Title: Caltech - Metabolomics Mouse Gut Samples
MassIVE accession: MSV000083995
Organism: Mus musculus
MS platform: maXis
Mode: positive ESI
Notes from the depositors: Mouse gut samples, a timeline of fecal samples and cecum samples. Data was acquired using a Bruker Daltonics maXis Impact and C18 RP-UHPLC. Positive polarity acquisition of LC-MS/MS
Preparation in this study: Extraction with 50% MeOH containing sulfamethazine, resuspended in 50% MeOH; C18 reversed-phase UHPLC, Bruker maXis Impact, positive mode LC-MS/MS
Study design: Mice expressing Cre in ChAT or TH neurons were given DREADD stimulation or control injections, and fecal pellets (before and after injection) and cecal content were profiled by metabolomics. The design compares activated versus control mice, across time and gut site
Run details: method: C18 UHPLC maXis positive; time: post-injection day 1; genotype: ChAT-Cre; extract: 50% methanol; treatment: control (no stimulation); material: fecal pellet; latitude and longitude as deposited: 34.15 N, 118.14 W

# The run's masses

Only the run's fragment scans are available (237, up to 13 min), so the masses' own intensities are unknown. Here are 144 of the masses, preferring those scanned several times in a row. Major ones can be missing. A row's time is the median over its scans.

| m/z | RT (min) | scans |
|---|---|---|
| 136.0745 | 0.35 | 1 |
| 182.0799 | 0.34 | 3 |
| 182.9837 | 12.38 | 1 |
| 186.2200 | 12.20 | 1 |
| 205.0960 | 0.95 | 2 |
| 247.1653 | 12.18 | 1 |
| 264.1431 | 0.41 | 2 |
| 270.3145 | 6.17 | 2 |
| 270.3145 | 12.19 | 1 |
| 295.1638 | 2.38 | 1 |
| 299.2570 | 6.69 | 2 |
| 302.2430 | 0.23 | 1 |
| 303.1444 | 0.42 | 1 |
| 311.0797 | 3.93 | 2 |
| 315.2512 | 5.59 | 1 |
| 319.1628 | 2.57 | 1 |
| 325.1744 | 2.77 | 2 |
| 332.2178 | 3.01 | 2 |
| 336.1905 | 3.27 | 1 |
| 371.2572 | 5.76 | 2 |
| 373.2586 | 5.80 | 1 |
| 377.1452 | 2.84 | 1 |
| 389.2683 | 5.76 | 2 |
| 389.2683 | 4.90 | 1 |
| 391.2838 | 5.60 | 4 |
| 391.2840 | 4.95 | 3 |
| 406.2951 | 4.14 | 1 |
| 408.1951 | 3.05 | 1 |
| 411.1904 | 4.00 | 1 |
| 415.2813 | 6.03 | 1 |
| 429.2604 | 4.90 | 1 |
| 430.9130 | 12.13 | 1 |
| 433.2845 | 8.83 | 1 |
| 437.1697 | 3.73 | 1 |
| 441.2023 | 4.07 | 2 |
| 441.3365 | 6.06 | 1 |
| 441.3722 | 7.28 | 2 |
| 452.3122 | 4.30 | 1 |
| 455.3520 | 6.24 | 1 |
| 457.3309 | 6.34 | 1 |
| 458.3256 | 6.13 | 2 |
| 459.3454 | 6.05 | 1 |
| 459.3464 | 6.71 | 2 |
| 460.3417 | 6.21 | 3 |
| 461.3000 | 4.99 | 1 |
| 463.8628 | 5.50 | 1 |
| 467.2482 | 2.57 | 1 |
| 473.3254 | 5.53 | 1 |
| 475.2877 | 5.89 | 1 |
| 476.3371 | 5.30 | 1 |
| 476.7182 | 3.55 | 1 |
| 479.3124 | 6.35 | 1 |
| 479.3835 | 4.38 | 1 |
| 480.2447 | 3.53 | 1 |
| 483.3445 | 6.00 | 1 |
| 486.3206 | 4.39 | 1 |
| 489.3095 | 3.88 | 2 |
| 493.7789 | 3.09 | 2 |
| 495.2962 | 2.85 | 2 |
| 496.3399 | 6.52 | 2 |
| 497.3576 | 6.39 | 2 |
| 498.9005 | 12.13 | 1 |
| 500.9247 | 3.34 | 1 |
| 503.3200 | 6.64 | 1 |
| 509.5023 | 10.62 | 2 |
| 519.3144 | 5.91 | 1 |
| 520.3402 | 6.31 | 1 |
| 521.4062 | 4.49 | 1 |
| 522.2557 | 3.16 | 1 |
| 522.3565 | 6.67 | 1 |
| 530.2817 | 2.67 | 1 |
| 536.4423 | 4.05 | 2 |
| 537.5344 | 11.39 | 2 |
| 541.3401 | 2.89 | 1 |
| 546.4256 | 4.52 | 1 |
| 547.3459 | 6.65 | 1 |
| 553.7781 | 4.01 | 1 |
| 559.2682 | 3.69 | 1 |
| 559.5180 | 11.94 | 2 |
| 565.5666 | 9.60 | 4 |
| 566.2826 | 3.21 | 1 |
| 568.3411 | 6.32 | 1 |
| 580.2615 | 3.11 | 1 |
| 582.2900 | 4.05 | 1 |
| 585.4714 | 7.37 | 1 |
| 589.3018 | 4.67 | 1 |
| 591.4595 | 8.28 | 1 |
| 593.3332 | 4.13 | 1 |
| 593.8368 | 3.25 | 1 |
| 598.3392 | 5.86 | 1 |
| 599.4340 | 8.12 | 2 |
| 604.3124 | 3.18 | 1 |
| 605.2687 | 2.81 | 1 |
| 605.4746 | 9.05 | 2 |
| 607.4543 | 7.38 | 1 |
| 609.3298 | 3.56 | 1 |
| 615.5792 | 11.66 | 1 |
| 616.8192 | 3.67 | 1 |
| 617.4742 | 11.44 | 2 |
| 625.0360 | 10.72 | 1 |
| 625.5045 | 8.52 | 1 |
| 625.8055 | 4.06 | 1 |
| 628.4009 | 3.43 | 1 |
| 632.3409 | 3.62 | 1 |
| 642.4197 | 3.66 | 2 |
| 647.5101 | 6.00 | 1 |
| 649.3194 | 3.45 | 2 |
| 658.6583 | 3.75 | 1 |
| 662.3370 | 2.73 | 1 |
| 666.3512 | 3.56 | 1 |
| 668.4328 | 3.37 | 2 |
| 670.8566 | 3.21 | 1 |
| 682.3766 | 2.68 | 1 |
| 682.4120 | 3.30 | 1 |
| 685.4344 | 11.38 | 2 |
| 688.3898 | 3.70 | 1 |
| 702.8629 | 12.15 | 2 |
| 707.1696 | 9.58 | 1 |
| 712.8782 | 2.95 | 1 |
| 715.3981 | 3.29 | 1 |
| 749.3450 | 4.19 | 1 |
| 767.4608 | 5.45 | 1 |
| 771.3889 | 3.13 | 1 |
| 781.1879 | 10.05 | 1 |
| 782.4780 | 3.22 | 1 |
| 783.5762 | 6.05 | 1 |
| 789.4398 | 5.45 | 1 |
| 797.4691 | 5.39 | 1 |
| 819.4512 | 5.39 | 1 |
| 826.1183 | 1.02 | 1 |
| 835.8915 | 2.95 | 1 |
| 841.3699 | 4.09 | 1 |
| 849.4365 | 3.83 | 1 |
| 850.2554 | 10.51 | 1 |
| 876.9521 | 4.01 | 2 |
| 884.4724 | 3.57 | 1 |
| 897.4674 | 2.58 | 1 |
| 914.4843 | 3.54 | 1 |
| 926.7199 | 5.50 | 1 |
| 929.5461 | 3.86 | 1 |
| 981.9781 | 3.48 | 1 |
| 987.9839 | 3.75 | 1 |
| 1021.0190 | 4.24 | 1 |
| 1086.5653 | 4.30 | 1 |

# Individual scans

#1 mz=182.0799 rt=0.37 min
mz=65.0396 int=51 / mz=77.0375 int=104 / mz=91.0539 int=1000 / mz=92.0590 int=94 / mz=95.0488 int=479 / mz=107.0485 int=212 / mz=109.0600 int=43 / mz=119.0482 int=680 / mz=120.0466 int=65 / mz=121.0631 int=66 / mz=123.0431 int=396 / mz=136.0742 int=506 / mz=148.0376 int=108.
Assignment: [M+H]+ of Tyrosine (C9H11NO3); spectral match. NC(Cc1ccc(O)cc1)C(=O)O.
Assigned peaks:
  136.0742 = C8H10NO+ tyrosine immonium
  123.0431 = C7H7O2+ (C2H5NO lost)
  119.0482 = C8H7O+ (CH5NO2 lost)
  107.0485 = C7H7O+ hydroxybenzyl
  95.0488 = C6H7O+ (C3H5NO2 lost)
  91.0539 = C7H7+ benzyl/tropylium
  77.0375 = C6H5+ phenyl

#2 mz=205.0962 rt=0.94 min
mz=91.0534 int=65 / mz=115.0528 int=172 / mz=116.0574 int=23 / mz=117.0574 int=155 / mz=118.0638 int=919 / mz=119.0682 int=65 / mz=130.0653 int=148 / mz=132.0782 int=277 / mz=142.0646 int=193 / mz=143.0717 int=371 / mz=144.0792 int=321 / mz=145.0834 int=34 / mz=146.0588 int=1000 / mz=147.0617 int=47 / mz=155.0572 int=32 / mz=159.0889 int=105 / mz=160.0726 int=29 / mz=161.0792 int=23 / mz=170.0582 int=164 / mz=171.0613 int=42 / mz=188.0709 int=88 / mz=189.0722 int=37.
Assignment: Putatively Tryptophan (C11H12N2O2, [M+H]+): NC(Cc1c[nH]c2ccccc12)C(=O)O.
Assigned peaks:
  170.0582 = C11H8NO+ (H2O + NH3 lost)
  146.0588 = C9H8NO+ (C2H5NO lost)
  144.0792 = C10H10N+ (CH3NO2 lost)
  143.0717 = C10H9N+•
  142.0646 = C10H8N+ (CH5NO2 lost)
  118.0638 = C8H8N+ (C3H5NO2 lost)
  117.0574 = C8H7N+•
  115.0528 = C9H7+ (C2H6N2O2 lost)
  91.0534 = C7H7+

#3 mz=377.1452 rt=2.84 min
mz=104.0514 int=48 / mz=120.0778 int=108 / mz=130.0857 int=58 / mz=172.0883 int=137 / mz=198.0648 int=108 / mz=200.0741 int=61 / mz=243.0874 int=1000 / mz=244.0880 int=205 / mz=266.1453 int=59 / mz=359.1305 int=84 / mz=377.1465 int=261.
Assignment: C17H20N4O6, seen as [M+H]+; assigned to Riboflavin, Cc1cc2nc3c(=O)[nH]c(=O)nc-3n(CC(O)C(O)C(O)CO)c2cc1C.
Assigned peaks:
  377.1465 = C17H21N4O6+ precursor
  359.1305 = C17H19N4O5+ (H2O lost)
  198.0648 = C11H8N3O+
  130.0857 = C6H12NO2+
Ranked candidates for C17H20N4O6 [M+H]+:
  Riboflavin, Cc1cc2nc3c(=O)[nH]c(=O)nc-3n(CC(O)C(O)C(O)CO)c2cc1C, p=0.92
  something else, p=0.08

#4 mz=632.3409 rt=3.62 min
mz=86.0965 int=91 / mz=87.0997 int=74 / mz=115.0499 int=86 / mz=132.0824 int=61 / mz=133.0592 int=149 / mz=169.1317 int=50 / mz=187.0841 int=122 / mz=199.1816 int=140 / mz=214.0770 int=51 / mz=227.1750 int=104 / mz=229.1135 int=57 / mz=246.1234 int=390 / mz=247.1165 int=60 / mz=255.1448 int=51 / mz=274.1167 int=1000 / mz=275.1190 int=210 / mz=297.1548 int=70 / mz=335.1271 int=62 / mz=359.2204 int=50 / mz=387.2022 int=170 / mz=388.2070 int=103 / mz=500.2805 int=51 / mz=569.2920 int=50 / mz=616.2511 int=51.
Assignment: [M+H]+ of C30H45N7O8; a weak lead is CCC(C)C(NC(=O)C(CC(C)C)NC(=O)C(Cc1c[nH]c2ccccc12)NC(=O)C(N)CO)C(=O)NC(CC(N)=O)C(=O)O or something close to it.
Assigned peaks:
  297.1548 = C13H21N4O4+
  274.1167 = C14H16N3O3+
  229.1135 = C5H17N4O6+
  227.1750 = C12H23N2O2+
  169.1317 = C9H17N2O+
  133.0592 = C4H9N2O3+
  115.0499 = C4H7N2O2+
  86.0965 = C5H12N+
Ranked candidates for C30H45N7O8 [M+H]+:
  CCC(C)C(NC(=O)C(CC(C)C)NC(=O)C(Cc1c[nH]c2ccccc12)NC(=O)C(N)CO)C(=O)NC(CC(N)=O)C(=O)O, p=0.13
  CC(C)CC(NC(=O)C(CC(C)C)NC(=O)C(Cc1c[nH]c2ccccc12)NC(=O)C(N)CO)C(=O)NC(CC(N)=O)C(=O)O (in silico), p=0.04
  something else, p=0.83

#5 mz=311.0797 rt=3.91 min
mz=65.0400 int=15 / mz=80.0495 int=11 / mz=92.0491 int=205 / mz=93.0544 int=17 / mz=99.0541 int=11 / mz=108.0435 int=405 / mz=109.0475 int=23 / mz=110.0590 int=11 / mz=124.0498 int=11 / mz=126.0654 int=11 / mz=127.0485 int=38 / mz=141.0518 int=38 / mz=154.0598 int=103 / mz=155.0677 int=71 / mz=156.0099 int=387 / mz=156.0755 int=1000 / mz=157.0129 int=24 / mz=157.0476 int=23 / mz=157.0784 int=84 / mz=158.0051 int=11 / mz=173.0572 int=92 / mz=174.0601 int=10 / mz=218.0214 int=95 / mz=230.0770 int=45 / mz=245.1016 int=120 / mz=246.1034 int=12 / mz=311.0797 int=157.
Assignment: Likely Sulfadimethoxine, COc1cc(NS(=O)(=O)c2ccc(N)cc2)nc(OC)n1 (C12H14N4O4S, [M+H]+).
Assigned peaks:
  311.0797 = C12H15N4O4S+ precursor
  245.1016 = C12H13N4O2+ (H2O2S lost)
  218.0214 = C6H8N3O4S+ (C6H7N lost)
  156.0755 = C6H10N3O2+
  156.0099 = C6H6NO2S+
  154.0598 = C6H8N3O2+
  108.0435 = C6H6NO+
  92.0491 = C6H6N+
Ranked candidates for C12H14N4O4S [M+H]+:
  Sulfadimethoxine, COc1cc(NS(=O)(=O)c2ccc(N)cc2)nc(OC)n1, p=0.79
  sulphamoprine, COc1cc(OC)nc(NS(=O)(=O)c2ccc(N)cc2)n1, p=0.09
  Sulfadoxine, COc1ncnc(NS(=O)(=O)c2ccc(N)cc2)c1OC, p=0.05
  something else, p=0.07

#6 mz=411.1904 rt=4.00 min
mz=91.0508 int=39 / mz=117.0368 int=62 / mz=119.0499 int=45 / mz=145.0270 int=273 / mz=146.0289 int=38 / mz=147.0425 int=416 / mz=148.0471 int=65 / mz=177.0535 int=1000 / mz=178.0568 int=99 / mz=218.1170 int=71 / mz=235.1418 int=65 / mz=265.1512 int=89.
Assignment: Likely COc1cc(C=CC(=O)NCCCCNC(=O)C=Cc2ccc(O)cc2)ccc1O (C23H26N2O5, [M+H]+).
Assigned peaks:
  265.1512 = C14H21N2O3+
  235.1418 = C13H19N2O2+
  218.1170 = C13H16NO2+
  177.0535 = C10H9O3+ feruloyl acylium
  147.0425 = C9H7O2+ coumaroyl acylium
  145.0270 = C9H5O2+
Ranked candidates for C23H26N2O5 [M+H]+:
  COc1cc(C=CC(=O)NCCCCNC(=O)C=Cc2ccc(O)cc2)ccc1O, p=0.72
  Coumaroyl feruloylputrescine, COc1cc(C=CC(=O)N(CCCCN)C(=O)C=Cc2ccc(O)cc2)ccc1O, p=0.04
  something else, p=0.24

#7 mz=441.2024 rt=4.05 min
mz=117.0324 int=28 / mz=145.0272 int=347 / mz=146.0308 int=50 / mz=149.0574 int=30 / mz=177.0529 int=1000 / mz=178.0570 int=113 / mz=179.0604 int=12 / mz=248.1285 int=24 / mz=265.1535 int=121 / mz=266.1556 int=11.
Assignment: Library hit: Diferuloyl putrescine; C24H28N2O6; [M+H]+; COc1cc(C=CC(=O)NCCCCNC(=O)C=Cc2ccc(O)c(OC)c2)ccc1O.
Assigned peaks:
  265.1535 = C14H21N2O3+
  177.0529 = C10H9O3+ feruloyl acylium
  145.0272 = C9H5O2+
  117.0324 = C8H5O+

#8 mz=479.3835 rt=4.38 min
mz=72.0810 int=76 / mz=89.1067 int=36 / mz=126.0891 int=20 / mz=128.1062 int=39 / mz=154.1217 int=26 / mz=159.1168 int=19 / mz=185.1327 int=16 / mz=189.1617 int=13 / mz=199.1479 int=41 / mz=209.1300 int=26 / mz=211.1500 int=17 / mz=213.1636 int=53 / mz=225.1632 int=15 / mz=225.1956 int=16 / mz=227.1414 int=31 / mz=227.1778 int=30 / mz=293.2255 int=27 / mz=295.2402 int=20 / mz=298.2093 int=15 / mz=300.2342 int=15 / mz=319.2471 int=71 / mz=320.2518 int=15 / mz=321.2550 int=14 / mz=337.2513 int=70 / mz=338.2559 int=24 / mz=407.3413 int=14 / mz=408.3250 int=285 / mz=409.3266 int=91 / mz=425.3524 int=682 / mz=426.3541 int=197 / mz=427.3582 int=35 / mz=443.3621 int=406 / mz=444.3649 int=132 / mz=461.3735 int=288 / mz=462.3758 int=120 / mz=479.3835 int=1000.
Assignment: Formula C28H50N2O4, ion [M+H]+. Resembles Putrescine-CA (C12(C)C(O)CC3C(C(O)CC4CC(O)CCC43C)C1CCC2C(C)CCC(=O)NCCCCN) but not peak for peak; possibly an isomer.
Assigned peaks:
  479.3835 = C28H51N2O4+ precursor
  461.3735 = C28H49N2O3+ (H2O lost)
  443.3621 = C28H47N2O2+ (2 H2O lost)
  425.3524 = C28H45N2O+ (3 H2O lost)
  408.3250 = C28H42NO+
  319.2471 = C20H33NO2+•
  227.1778 = C17H23+
  227.1414 = C16H19O+
  225.1632 = C17H21+
  213.1636 = C16H21+
  209.1300 = C16H17+
  199.1479 = C15H19+
  159.1168 = C12H15+
  154.1217 = C9H16NO+
  128.1062 = C7H14NO+
  89.1067 = C4H13N2+
  72.0810 = C4H10N+

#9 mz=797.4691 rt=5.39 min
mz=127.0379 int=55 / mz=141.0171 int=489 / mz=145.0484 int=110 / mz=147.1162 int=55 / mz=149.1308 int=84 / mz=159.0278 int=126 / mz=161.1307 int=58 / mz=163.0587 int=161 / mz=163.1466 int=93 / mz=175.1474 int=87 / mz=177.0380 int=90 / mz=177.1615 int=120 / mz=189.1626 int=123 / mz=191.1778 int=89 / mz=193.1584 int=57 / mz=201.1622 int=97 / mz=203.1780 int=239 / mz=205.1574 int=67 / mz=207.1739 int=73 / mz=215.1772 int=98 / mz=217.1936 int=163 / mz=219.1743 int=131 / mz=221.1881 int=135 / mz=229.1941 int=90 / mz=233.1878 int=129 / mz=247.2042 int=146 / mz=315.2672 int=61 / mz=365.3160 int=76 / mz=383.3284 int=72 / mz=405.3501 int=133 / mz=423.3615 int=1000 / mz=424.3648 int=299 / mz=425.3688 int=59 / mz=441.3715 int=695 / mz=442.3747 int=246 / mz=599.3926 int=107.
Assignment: [M+H]+ of C42H68O14; a weak lead is Soyasaponin III, CC1(C)CC(O)C2(C)CCC3(C)C(=CCC4C5(C)CCC(OC6OC(C(=O)O)C(O)C(O)C6OC6OC(CO)C(O)C(O)C6O)C(C)(CO)C5CCC43C)C2C1 or something close to it.
Assigned peaks:
  441.3715 = C30H49O2+
  423.3615 = C30H47O+
  405.3501 = C30H45+
  383.3284 = C27H43O+
  365.3160 = C27H41+
  315.2672 = C22H35O+
  247.2042 = C17H27O+
  233.1878 = C16H25O+
  229.1941 = C17H25+
  221.1881 = C15H25O+
  217.1936 = C16H25+
  215.1772 = C16H23+
  207.1739 = C14H23O+
  205.1574 = C14H21O+
  203.1780 = C15H23+
  201.1622 = C15H21+
  193.1584 = C13H21O+
  191.1778 = C14H23+
  189.1626 = C14H21+
  177.1615 = C13H21+
  177.0380 = C6H9O6+
  175.1474 = C13H19+
  163.1466 = C12H19+
  163.0587 = C6H11O5+
  161.1307 = C12H17+
  159.0278 = C6H7O5+
  149.1308 = C11H17+
  147.1162 = C11H15+
  145.0484 = C6H9O4+
  141.0171 = C6H5O4+
  127.0379 = C6H7O3+

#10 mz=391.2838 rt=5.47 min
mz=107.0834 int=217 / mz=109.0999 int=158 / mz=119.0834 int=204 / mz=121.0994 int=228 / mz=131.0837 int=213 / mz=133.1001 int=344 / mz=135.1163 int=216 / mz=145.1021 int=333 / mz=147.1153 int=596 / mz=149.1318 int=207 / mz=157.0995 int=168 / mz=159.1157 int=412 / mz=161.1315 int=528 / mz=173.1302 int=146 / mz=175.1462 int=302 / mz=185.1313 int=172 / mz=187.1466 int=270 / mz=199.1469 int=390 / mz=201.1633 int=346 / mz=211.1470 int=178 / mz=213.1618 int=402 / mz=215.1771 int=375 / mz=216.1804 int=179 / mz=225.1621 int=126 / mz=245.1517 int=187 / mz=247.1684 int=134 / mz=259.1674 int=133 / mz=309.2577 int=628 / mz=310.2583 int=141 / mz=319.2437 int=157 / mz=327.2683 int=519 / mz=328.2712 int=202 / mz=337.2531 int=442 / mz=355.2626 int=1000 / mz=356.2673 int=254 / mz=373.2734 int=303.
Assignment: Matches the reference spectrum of 12-Ketolithocholic acid. Formula C24H38O4, ion [M+H]+, structure CC(CCC(=O)O)C1CCC2C3CCC4CC(O)CCC4(C)C3CC(=O)C12C.
Assigned peaks:
  373.2734 = C24H37O3+ (H2O lost)
  355.2626 = C24H35O2+ (2 H2O lost)
  259.1674 = C17H23O2+
  247.1684 = C16H23O2+
  245.1517 = C16H21O2+
  215.1771 = C16H23+
  213.1618 = C16H21+
  211.1470 = C16H19+
  201.1633 = C15H21+
  199.1469 = C15H19+
  187.1466 = C14H19+
  185.1313 = C14H17+
  175.1462 = C13H19+
  173.1302 = C13H17+
  161.1315 = C12H17+
  159.1157 = C12H15+
  157.0995 = C12H13+
  149.1318 = C11H17+
  147.1153 = C11H15+
  135.1163 = C10H15+
  133.1001 = C10H13+
  131.0837 = C10H11+
  121.0994 = C9H13+
  109.0999 = C8H13+

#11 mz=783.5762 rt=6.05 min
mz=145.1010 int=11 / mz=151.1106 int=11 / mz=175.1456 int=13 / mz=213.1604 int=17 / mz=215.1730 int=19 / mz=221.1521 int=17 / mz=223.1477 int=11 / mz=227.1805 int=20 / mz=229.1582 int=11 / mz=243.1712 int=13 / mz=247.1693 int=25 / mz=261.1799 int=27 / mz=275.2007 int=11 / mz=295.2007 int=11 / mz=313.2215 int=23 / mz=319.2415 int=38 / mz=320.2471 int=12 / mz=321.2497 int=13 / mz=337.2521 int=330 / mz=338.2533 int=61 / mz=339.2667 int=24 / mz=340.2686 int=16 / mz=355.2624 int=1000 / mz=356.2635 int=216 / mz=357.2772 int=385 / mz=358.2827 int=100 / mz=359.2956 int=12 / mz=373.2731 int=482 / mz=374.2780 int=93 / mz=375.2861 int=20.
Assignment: [M+H]+ of C48H78O8; a weak lead is CC(CCC(=O)O)C1CCC2C3C(O)CC4CC(OC(=O)CCC(C)C5CCC6C7C(O)CC8CC(O)CCC8(C)C7CC(O)C56C)CCC4(C)C3CCC12C or something close to it.
Assigned peaks:
  373.2731 = C24H37O3+
  357.2772 = C24H37O2+
  355.2624 = C24H35O2+
  337.2521 = C24H33O+
Ranked candidates for C48H78O8 [M+H]+:
  CC(CCC(=O)O)C1CCC2C3C(O)CC4CC(OC(=O)CCC(C)C5CCC6C7C(O)CC8CC(O)CCC8(C)C7CC(O)C56C)CCC4(C)C3CCC12C, p=0.42
  CC(CCC(=O)OC1CCC2(C)C(C1)CC(O)C1C2CC(O)C2(C)C(C(C)CCC(=O)O)CCC12)C1CCC2C3CCC4CC(O)CCC4(C)C3CC(O)C12C, p=0.12
  CC(CCC(=O)OC1CCC2(C)C(C1)CC(O)C1C2CC(O)C2(C)C(C(C)CCC(=O)O)CCC12)C1CCC2C3C(O)CC4CC(O)CCC4(C)C3CCC12C, p=0.07
  something else, p=0.39

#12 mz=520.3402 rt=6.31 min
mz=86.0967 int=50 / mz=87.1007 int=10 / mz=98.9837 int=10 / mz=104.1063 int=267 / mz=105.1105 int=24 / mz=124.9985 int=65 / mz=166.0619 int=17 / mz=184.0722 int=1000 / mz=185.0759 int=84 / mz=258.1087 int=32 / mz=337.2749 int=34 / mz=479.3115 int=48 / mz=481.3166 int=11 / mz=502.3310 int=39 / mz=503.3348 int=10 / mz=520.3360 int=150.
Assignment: Fragments are those of a lysophosphatidylcholine. Mass fits LPC 18:2, C26H50NO7P, as [M+H]+.
Assigned peaks:
  520.3360 = C26H51NO7P+ precursor
  479.3115 = C24H48O7P+ (C2H3N lost)
  184.0722 = C5H15NO4P+
  124.9985 = C2H6O4P+
  104.1063 = C5H14NO+
  86.0967 = C5H12N+

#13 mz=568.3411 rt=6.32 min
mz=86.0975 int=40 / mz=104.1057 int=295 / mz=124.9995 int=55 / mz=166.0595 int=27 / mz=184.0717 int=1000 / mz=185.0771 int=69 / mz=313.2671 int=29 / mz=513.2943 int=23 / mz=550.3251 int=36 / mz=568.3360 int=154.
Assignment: lysophosphatidylcholine; LPC 22:6; C30H50NO7P; [M+H]+.
Assigned peaks:
  568.3360 = C30H51NO7P+ precursor
  184.0717 = C5H15NO4P+
  124.9995 = C2H6O4P+
  104.1057 = C5H14NO+

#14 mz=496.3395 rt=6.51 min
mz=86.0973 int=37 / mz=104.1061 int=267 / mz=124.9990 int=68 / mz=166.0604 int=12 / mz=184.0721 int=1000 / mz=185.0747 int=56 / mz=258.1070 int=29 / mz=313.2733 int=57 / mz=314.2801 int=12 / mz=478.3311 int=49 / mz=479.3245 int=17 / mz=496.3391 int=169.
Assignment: Level 3: LPC 16:0 | C24H50NO7P | [M+H]+.
Assigned peaks:
  496.3391 = C24H51NO7P+ precursor
  313.2733 = C19H37O3+
  184.0721 = C5H15NO4P+
  124.9990 = C2H6O4P+
  104.1061 = C5H14NO+

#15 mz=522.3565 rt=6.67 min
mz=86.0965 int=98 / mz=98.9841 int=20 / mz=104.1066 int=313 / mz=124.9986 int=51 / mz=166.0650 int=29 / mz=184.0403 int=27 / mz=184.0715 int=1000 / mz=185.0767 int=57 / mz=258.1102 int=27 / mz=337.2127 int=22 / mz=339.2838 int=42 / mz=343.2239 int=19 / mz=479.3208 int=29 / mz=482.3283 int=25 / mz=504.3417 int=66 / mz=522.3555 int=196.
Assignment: lysophosphatidylcholine; LPC 18:1; C26H52NO7P; [M+H]+.
Assigned peaks:
  522.3555 = C26H53NO7P+ precursor
  504.3417 = C26H51NO6P+ (H2O lost)
  184.0715 = C5H15NO4P+
  124.9986 = C2H6O4P+
  104.1066 = C5H14NO+
  86.0965 = C5H12N+

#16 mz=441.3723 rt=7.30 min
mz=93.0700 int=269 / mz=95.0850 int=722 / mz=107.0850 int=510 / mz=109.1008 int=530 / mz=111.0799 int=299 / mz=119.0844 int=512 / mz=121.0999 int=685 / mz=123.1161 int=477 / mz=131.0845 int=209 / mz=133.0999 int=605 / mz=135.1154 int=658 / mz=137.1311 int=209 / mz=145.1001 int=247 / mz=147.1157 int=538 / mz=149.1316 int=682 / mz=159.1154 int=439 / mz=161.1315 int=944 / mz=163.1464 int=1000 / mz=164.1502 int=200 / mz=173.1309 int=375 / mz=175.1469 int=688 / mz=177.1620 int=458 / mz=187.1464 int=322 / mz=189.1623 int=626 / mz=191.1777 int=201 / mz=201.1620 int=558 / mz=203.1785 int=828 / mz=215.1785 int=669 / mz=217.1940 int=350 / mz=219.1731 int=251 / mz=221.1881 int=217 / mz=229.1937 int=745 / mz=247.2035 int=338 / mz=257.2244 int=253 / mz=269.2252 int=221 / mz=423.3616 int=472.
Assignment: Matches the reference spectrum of Soyaspongenol C. Formula C30H48O2, ion [M+H]+, structure CC1(C)C=CC2(C)CCC3(C)C(=CCC4C5(C)CCC(O)C(C)(CO)C5CCC43C)C2C1.
Assigned peaks:
  423.3616 = C30H47O+ (H2O lost)
  269.2252 = C20H29+
  257.2244 = C19H29+
  247.2035 = C17H27O+
  229.1937 = C17H25+
  221.1881 = C15H25O+
  219.1731 = C15H23O+
  217.1940 = C16H25+
  215.1785 = C16H23+
  203.1785 = C15H23+
  201.1620 = C15H21+
  191.1777 = C14H23+
  189.1623 = C14H21+
  187.1464 = C14H19+
  177.1620 = C13H21+
  175.1469 = C13H19+
  173.1309 = C13H17+
  163.1464 = C12H19+
  161.1315 = C12H17+
  159.1154 = C12H15+
  149.1316 = C11H17+
  147.1157 = C11H15+
  145.1001 = C11H13+
  137.1311 = C10H17+
  135.1154 = C10H15+
  133.0999 = C10H13+
  131.0845 = C10H11+
  123.1161 = C9H15+
  121.0999 = C9H13+
  119.0844 = C9H11+
  111.0799 = C7H11O+
  109.1008 = C8H13+
  107.0850 = C8H11+
  95.0850 = C7H11+
  93.0700 = C7H9+

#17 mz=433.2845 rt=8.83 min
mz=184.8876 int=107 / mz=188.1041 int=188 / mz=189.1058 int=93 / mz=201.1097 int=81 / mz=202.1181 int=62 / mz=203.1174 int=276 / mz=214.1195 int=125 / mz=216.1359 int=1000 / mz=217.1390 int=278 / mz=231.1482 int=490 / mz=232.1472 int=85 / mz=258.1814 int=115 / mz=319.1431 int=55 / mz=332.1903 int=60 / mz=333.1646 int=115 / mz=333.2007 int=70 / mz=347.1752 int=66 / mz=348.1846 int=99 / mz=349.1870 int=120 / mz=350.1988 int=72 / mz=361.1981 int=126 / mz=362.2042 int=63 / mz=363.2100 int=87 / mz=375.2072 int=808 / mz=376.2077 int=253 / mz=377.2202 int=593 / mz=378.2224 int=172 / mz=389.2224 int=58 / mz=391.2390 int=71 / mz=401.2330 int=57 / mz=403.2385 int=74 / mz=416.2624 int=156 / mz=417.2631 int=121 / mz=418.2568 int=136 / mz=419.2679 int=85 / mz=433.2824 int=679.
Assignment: Likely CCOc1ccc2c(c1)C(C)=CC(C)(C)N2c1cc(OCC)cc2c1NC(C)(C)C=C2C (C28H36N2O2, [M+H]+). Class: Quinolines and derivatives. This scan alone may not settle the call.
Assigned peaks:
  433.2824 = C28H37N2O2+ precursor
  419.2679 = C27H35N2O2+ (CH2 lost)
  418.2568 = C27H34N2O2+•
  417.2631 = C28H35NO2+•
  377.2202 = C24H29N2O2+ (C4H8 lost)
  349.1870 = C22H25N2O2+ (C6H12 lost)
  347.1752 = C22H23N2O2+ (C6H14 lost)
  319.1431 = C20H19N2O2+
  231.1482 = C14H19N2O+
  216.1359 = C14H18NO+
  203.1174 = C12H15N2O+
Ranked candidates for C28H36N2O2 [M+H]+:
  CCOc1ccc2c(c1)C(C)=CC(C)(C)N2c1cc(OCC)cc2c1NC(C)(C)C=C2C, p=0.72
  CCOc1ccc2c(c1)C(C)=CC(C)(C)N2c1c(OCC)ccc2c1C(C)=CC(C)(C)N2, p=0.03
  something else, p=0.25

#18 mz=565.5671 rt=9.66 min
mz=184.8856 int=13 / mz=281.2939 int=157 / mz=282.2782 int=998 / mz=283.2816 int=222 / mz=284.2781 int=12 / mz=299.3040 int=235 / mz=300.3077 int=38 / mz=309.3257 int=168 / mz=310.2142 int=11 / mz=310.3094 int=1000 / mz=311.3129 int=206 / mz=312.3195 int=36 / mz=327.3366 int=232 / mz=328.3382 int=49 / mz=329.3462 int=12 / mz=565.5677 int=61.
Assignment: Likely N-[2-(hexadecanoylamino)ethyl]octadecanamide, CCCCCCCCCCCCCCCCCC(=O)NCCNC(=O)CCCCCCCCCCCCCCC or a close isomer (C36H72N2O2, [M+H]+).
Assigned peaks:
  565.5677 = C36H73N2O2+ precursor
  327.3366 = C20H43N2O+
  310.3094 = C20H40NO+
  309.3257 = C20H41N2+
  299.3040 = C18H39N2O+
  282.2782 = C18H36NO+
  281.2939 = C18H37N2+

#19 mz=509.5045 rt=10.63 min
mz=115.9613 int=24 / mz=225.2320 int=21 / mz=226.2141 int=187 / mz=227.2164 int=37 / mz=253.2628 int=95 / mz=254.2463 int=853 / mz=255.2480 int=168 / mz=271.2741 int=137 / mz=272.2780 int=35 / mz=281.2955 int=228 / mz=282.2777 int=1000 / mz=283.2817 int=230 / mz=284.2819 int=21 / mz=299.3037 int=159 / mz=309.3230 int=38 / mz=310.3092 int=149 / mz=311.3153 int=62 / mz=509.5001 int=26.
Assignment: [M+H]+ of C32H64N2O2; a weak lead is N-[2-(tetradecanoylamino)ethyl]hexadecanamide, CCCCCCCCCCCCCCCC(=O)NCCNC(=O)CCCCCCCCCCCCC or something close to it. Class: Fatty Acyls.
Assigned peaks:
  509.5001 = C32H65N2O2+ precursor
  310.3092 = C20H40NO+
  299.3037 = C18H39N2O+
  282.2777 = C18H36NO+
  271.2741 = C16H35N2O+
  254.2463 = C16H32NO+
  253.2628 = C16H33N2+
  226.2141 = C14H28NO+

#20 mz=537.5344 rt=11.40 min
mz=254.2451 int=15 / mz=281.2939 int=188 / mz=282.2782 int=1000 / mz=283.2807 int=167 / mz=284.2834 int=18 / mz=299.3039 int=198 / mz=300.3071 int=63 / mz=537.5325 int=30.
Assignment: [M+H]+ of C34H68N2O2; a weak lead is N-[2-(hexadecanoylamino)ethyl]hexadecanamide, CCCCCCCCCCCCCCCC(=O)NCCNC(=O)CCCCCCCCCCCCCCC or something close to it. Class: Fatty Acyls.
Assigned peaks:
  537.5325 = C34H69N2O2+ precursor
  299.3039 = C18H39N2O+
  282.2782 = C18H36NO+
  281.2939 = C18H37N2+

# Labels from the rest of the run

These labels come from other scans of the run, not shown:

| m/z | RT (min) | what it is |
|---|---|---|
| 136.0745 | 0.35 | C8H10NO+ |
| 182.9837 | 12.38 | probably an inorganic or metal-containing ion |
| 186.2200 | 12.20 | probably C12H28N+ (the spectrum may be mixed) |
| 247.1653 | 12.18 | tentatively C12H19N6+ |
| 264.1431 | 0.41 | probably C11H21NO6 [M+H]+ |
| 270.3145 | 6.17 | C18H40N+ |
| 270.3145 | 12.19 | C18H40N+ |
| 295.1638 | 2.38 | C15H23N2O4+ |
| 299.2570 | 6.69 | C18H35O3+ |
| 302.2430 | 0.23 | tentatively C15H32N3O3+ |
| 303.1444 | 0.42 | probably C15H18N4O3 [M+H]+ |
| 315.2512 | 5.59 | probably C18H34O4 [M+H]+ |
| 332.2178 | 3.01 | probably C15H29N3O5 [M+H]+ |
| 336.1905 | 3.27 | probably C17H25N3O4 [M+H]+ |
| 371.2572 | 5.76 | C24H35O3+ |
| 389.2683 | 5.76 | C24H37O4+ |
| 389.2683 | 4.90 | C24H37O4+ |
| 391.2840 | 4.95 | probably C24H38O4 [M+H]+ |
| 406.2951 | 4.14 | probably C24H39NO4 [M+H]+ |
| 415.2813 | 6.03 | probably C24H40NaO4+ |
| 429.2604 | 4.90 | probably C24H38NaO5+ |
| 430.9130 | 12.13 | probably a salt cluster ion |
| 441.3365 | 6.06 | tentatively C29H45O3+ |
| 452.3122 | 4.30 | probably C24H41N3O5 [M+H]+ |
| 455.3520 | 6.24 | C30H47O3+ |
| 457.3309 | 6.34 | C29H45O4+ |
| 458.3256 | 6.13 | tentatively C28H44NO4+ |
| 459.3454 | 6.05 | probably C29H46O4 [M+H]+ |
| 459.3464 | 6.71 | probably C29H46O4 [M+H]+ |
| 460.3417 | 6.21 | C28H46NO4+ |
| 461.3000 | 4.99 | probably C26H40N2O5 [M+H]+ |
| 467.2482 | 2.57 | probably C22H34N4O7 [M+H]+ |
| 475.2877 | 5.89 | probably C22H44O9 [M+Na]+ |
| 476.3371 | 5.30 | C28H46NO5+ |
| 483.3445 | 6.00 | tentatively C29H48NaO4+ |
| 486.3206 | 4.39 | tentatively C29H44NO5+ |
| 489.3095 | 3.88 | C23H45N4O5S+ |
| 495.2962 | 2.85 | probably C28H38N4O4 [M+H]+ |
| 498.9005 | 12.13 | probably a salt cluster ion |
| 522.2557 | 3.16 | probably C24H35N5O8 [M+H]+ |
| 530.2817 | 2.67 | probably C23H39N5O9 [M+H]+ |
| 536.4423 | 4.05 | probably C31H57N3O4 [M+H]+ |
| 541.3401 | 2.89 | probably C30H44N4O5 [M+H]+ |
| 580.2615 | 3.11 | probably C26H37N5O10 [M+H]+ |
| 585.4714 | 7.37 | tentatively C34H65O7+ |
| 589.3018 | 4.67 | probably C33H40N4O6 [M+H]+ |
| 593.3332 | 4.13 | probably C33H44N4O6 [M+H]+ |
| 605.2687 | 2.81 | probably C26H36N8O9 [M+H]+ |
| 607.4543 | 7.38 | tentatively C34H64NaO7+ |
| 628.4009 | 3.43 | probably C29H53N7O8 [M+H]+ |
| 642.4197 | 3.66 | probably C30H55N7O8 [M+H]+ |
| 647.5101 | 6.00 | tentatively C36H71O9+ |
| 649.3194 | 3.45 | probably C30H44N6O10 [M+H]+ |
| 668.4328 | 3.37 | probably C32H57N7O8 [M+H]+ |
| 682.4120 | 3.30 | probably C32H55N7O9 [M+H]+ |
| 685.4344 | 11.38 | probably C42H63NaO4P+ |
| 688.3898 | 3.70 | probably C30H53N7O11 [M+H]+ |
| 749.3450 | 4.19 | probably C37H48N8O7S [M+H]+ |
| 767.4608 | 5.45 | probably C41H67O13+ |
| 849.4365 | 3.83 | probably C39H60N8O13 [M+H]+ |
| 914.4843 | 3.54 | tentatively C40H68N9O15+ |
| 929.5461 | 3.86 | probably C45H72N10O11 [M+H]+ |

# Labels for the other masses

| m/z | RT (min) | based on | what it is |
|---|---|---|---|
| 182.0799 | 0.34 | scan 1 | putatively Tyrosine, C9H11NO3 [M+H]+ |
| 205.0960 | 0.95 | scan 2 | putatively Tryptophan, C11H12N2O2 [M+H]+ |
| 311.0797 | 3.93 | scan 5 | likely Sulfadimethoxine, C12H14N4O4S [M+H]+, often an added standard |
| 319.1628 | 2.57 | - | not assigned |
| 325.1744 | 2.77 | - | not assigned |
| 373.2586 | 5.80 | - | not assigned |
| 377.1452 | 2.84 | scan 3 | Riboflavin, C17H20N4O6 [M+H]+ |
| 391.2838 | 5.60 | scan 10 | putatively 12-Ketolithocholic acid, C24H38O4 [M+H]+ |
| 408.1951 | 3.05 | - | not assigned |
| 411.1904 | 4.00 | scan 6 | likely COc1cc(C=CC(=O)NCCCCNC(=O)C=Cc2ccc(O)cc2)ccc1O, C23H26N2O5 [M+H]+ |
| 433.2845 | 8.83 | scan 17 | likely CCOc1ccc2c(c1)C(C)=CC(C)(C)N2c1cc(OCC)cc2c1NC(C)(C)C=C2C, C28H36N2O2 [M+H]+, usually a lab contaminant |
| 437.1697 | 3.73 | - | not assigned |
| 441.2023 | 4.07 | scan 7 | putatively Diferuloyl putrescine, C24H28N2O6 [M+H]+ |
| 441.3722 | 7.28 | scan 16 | putatively Soyaspongenol C, C30H48O2 [M+H]+ |
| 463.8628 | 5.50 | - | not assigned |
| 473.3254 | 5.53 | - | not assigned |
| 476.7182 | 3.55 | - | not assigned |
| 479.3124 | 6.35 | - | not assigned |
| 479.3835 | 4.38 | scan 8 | tentatively Putrescine-CA or an isomer, C28H50N2O4 [M+H]+ |
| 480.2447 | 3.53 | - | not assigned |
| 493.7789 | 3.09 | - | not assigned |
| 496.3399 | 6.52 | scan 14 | LPC 16:0, C24H50NO7P [M+H]+ |
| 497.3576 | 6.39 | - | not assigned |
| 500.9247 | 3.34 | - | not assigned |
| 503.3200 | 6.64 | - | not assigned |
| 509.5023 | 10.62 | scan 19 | tentatively N-[2-(tetradecanoylamino)ethyl]hexadecanamide or an isomer, C32H64N2O2 [M+H]+, usually a lab contaminant |
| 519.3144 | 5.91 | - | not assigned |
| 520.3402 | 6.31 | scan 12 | LPC 18:2, C26H50NO7P [M+H]+ |
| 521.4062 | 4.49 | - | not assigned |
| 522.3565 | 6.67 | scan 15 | LPC 18:1, C26H52NO7P [M+H]+ |
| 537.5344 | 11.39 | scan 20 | tentatively N-[2-(hexadecanoylamino)ethyl]hexadecanamide or an isomer, C34H68N2O2 [M+H]+, usually a lab contaminant |
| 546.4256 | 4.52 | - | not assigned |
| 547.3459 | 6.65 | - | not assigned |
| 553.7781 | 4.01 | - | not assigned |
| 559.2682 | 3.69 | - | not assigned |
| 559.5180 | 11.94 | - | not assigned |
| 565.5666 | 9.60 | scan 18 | likely N-[2-(hexadecanoylamino)ethyl]octadecanamide or an isomer, C36H72N2O2 [M+H]+, usually a lab contaminant |
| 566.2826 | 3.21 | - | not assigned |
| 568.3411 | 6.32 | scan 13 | LPC 22:6, C30H50NO7P [M+H]+ |
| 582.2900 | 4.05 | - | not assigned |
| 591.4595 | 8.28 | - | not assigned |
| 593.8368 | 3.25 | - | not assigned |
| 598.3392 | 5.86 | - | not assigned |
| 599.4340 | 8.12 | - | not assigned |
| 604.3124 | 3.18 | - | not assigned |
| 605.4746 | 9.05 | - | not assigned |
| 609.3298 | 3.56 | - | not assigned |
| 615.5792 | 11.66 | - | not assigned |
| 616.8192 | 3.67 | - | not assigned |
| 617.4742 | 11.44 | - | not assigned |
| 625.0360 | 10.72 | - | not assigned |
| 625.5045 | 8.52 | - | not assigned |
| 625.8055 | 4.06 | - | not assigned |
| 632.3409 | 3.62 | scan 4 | tentatively CCC(C)C(NC(=O)C(CC(C)C)NC(=O)C(Cc1c[nH]c2ccccc12)NC(=O)C(N)CO)C(=O)NC(CC(N)=O)C(=O)O or an isomer, C30H45N7O8 [M+H]+ |
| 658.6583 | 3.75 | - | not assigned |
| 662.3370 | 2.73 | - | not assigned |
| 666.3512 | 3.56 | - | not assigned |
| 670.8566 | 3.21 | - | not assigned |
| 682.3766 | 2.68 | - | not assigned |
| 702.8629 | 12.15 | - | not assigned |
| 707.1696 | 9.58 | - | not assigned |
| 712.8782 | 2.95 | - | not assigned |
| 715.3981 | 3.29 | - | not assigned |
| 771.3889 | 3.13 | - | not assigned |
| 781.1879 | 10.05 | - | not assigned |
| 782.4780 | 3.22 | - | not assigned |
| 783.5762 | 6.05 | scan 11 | tentatively CC(CCC(=O)O)C1CCC2C3C(O)CC4CC(OC(=O)CCC(C)C5CCC6C7C(O)CC8CC(O)CCC8(C)C7CC(O)C56C)CCC4(C)C3CCC12C or an isomer, C48H78O8 [M+H]+ |
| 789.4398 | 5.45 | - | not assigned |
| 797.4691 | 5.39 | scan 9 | tentatively Soyasaponin III or an isomer, C42H68O14 [M+H]+ |
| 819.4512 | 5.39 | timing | probably [M+Na]+ of the molecule that gives 797.4691 (tentatively Soyasaponin III or an isomer) |
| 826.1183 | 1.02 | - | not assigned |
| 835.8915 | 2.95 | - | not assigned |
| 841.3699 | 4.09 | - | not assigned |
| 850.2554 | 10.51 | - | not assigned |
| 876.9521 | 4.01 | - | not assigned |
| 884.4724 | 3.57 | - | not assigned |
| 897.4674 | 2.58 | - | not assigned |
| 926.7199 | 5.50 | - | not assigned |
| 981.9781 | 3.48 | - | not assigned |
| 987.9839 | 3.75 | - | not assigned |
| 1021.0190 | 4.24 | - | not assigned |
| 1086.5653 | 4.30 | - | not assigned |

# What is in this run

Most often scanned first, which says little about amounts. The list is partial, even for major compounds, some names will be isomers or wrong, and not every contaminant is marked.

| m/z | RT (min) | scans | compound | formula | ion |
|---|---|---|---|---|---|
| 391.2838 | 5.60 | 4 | putatively 12-Ketolithocholic acid | C24H38O4 | [M+H]+ |
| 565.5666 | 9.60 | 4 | likely N-[2-(hexadecanoylamino)ethyl]octadecanamide or an isomer, usually a lab contaminant | C36H72N2O2 | [M+H]+ |
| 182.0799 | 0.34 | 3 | putatively Tyrosine | C9H11NO3 | [M+H]+ |
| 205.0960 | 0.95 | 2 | putatively Tryptophan | C11H12N2O2 | [M+H]+ |
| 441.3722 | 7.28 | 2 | putatively Soyaspongenol C | C30H48O2 | [M+H]+ |
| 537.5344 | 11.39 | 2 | tentatively N-[2-(hexadecanoylamino)ethyl]hexadecanamide or an isomer, usually a lab contaminant | C34H68N2O2 | [M+H]+ |
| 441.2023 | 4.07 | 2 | putatively Diferuloyl putrescine | C24H28N2O6 | [M+H]+ |
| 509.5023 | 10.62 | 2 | tentatively N-[2-(tetradecanoylamino)ethyl]hexadecanamide or an isomer, usually a lab contaminant | C32H64N2O2 | [M+H]+ |
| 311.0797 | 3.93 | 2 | likely Sulfadimethoxine, often an added standard | C12H14N4O4S | [M+H]+ |
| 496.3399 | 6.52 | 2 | LPC 16:0 | C24H50NO7P | [M+H]+ |
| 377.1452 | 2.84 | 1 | Riboflavin | C17H20N4O6 | [M+H]+ |
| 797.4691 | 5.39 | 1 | tentatively Soyasaponin III or an isomer | C42H68O14 | [M+H]+ |
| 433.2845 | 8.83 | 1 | likely CCOc1ccc2c(c1)C(C)=CC(C)(C)N2c1cc(OCC)cc2c1NC(C)(C)C=C2C, usually a lab contaminant | C28H36N2O2 | [M+H]+ |
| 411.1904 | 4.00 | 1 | likely COc1cc(C=CC(=O)NCCCCNC(=O)C=Cc2ccc(O)cc2)ccc1O | C23H26N2O5 | [M+H]+ |
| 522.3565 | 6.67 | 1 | LPC 18:1 | C26H52NO7P | [M+H]+ |
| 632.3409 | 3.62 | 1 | tentatively CCC(C)C(NC(=O)C(CC(C)C)NC(=O)C(Cc1c[nH]c2ccccc12)NC(=O)C(N)CO)C(=O)NC(CC(N)=O)C(=O)O or an isomer | C30H45N7O8 | [M+H]+ |
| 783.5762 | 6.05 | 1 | tentatively CC(CCC(=O)O)C1CCC2C3C(O)CC4CC(OC(=O)CCC(C)C5CCC6C7C(O)CC8CC(O)CCC8(C)C7CC(O)C56C)CCC4(C)C3CCC12C or an isomer | C48H78O8 | [M+H]+ |
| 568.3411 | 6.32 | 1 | LPC 22:6 | C30H50NO7P | [M+H]+ |
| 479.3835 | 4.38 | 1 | tentatively Putrescine-CA or an isomer | C28H50N2O4 | [M+H]+ |
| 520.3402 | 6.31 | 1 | LPC 18:2 | C26H50NO7P | [M+H]+ |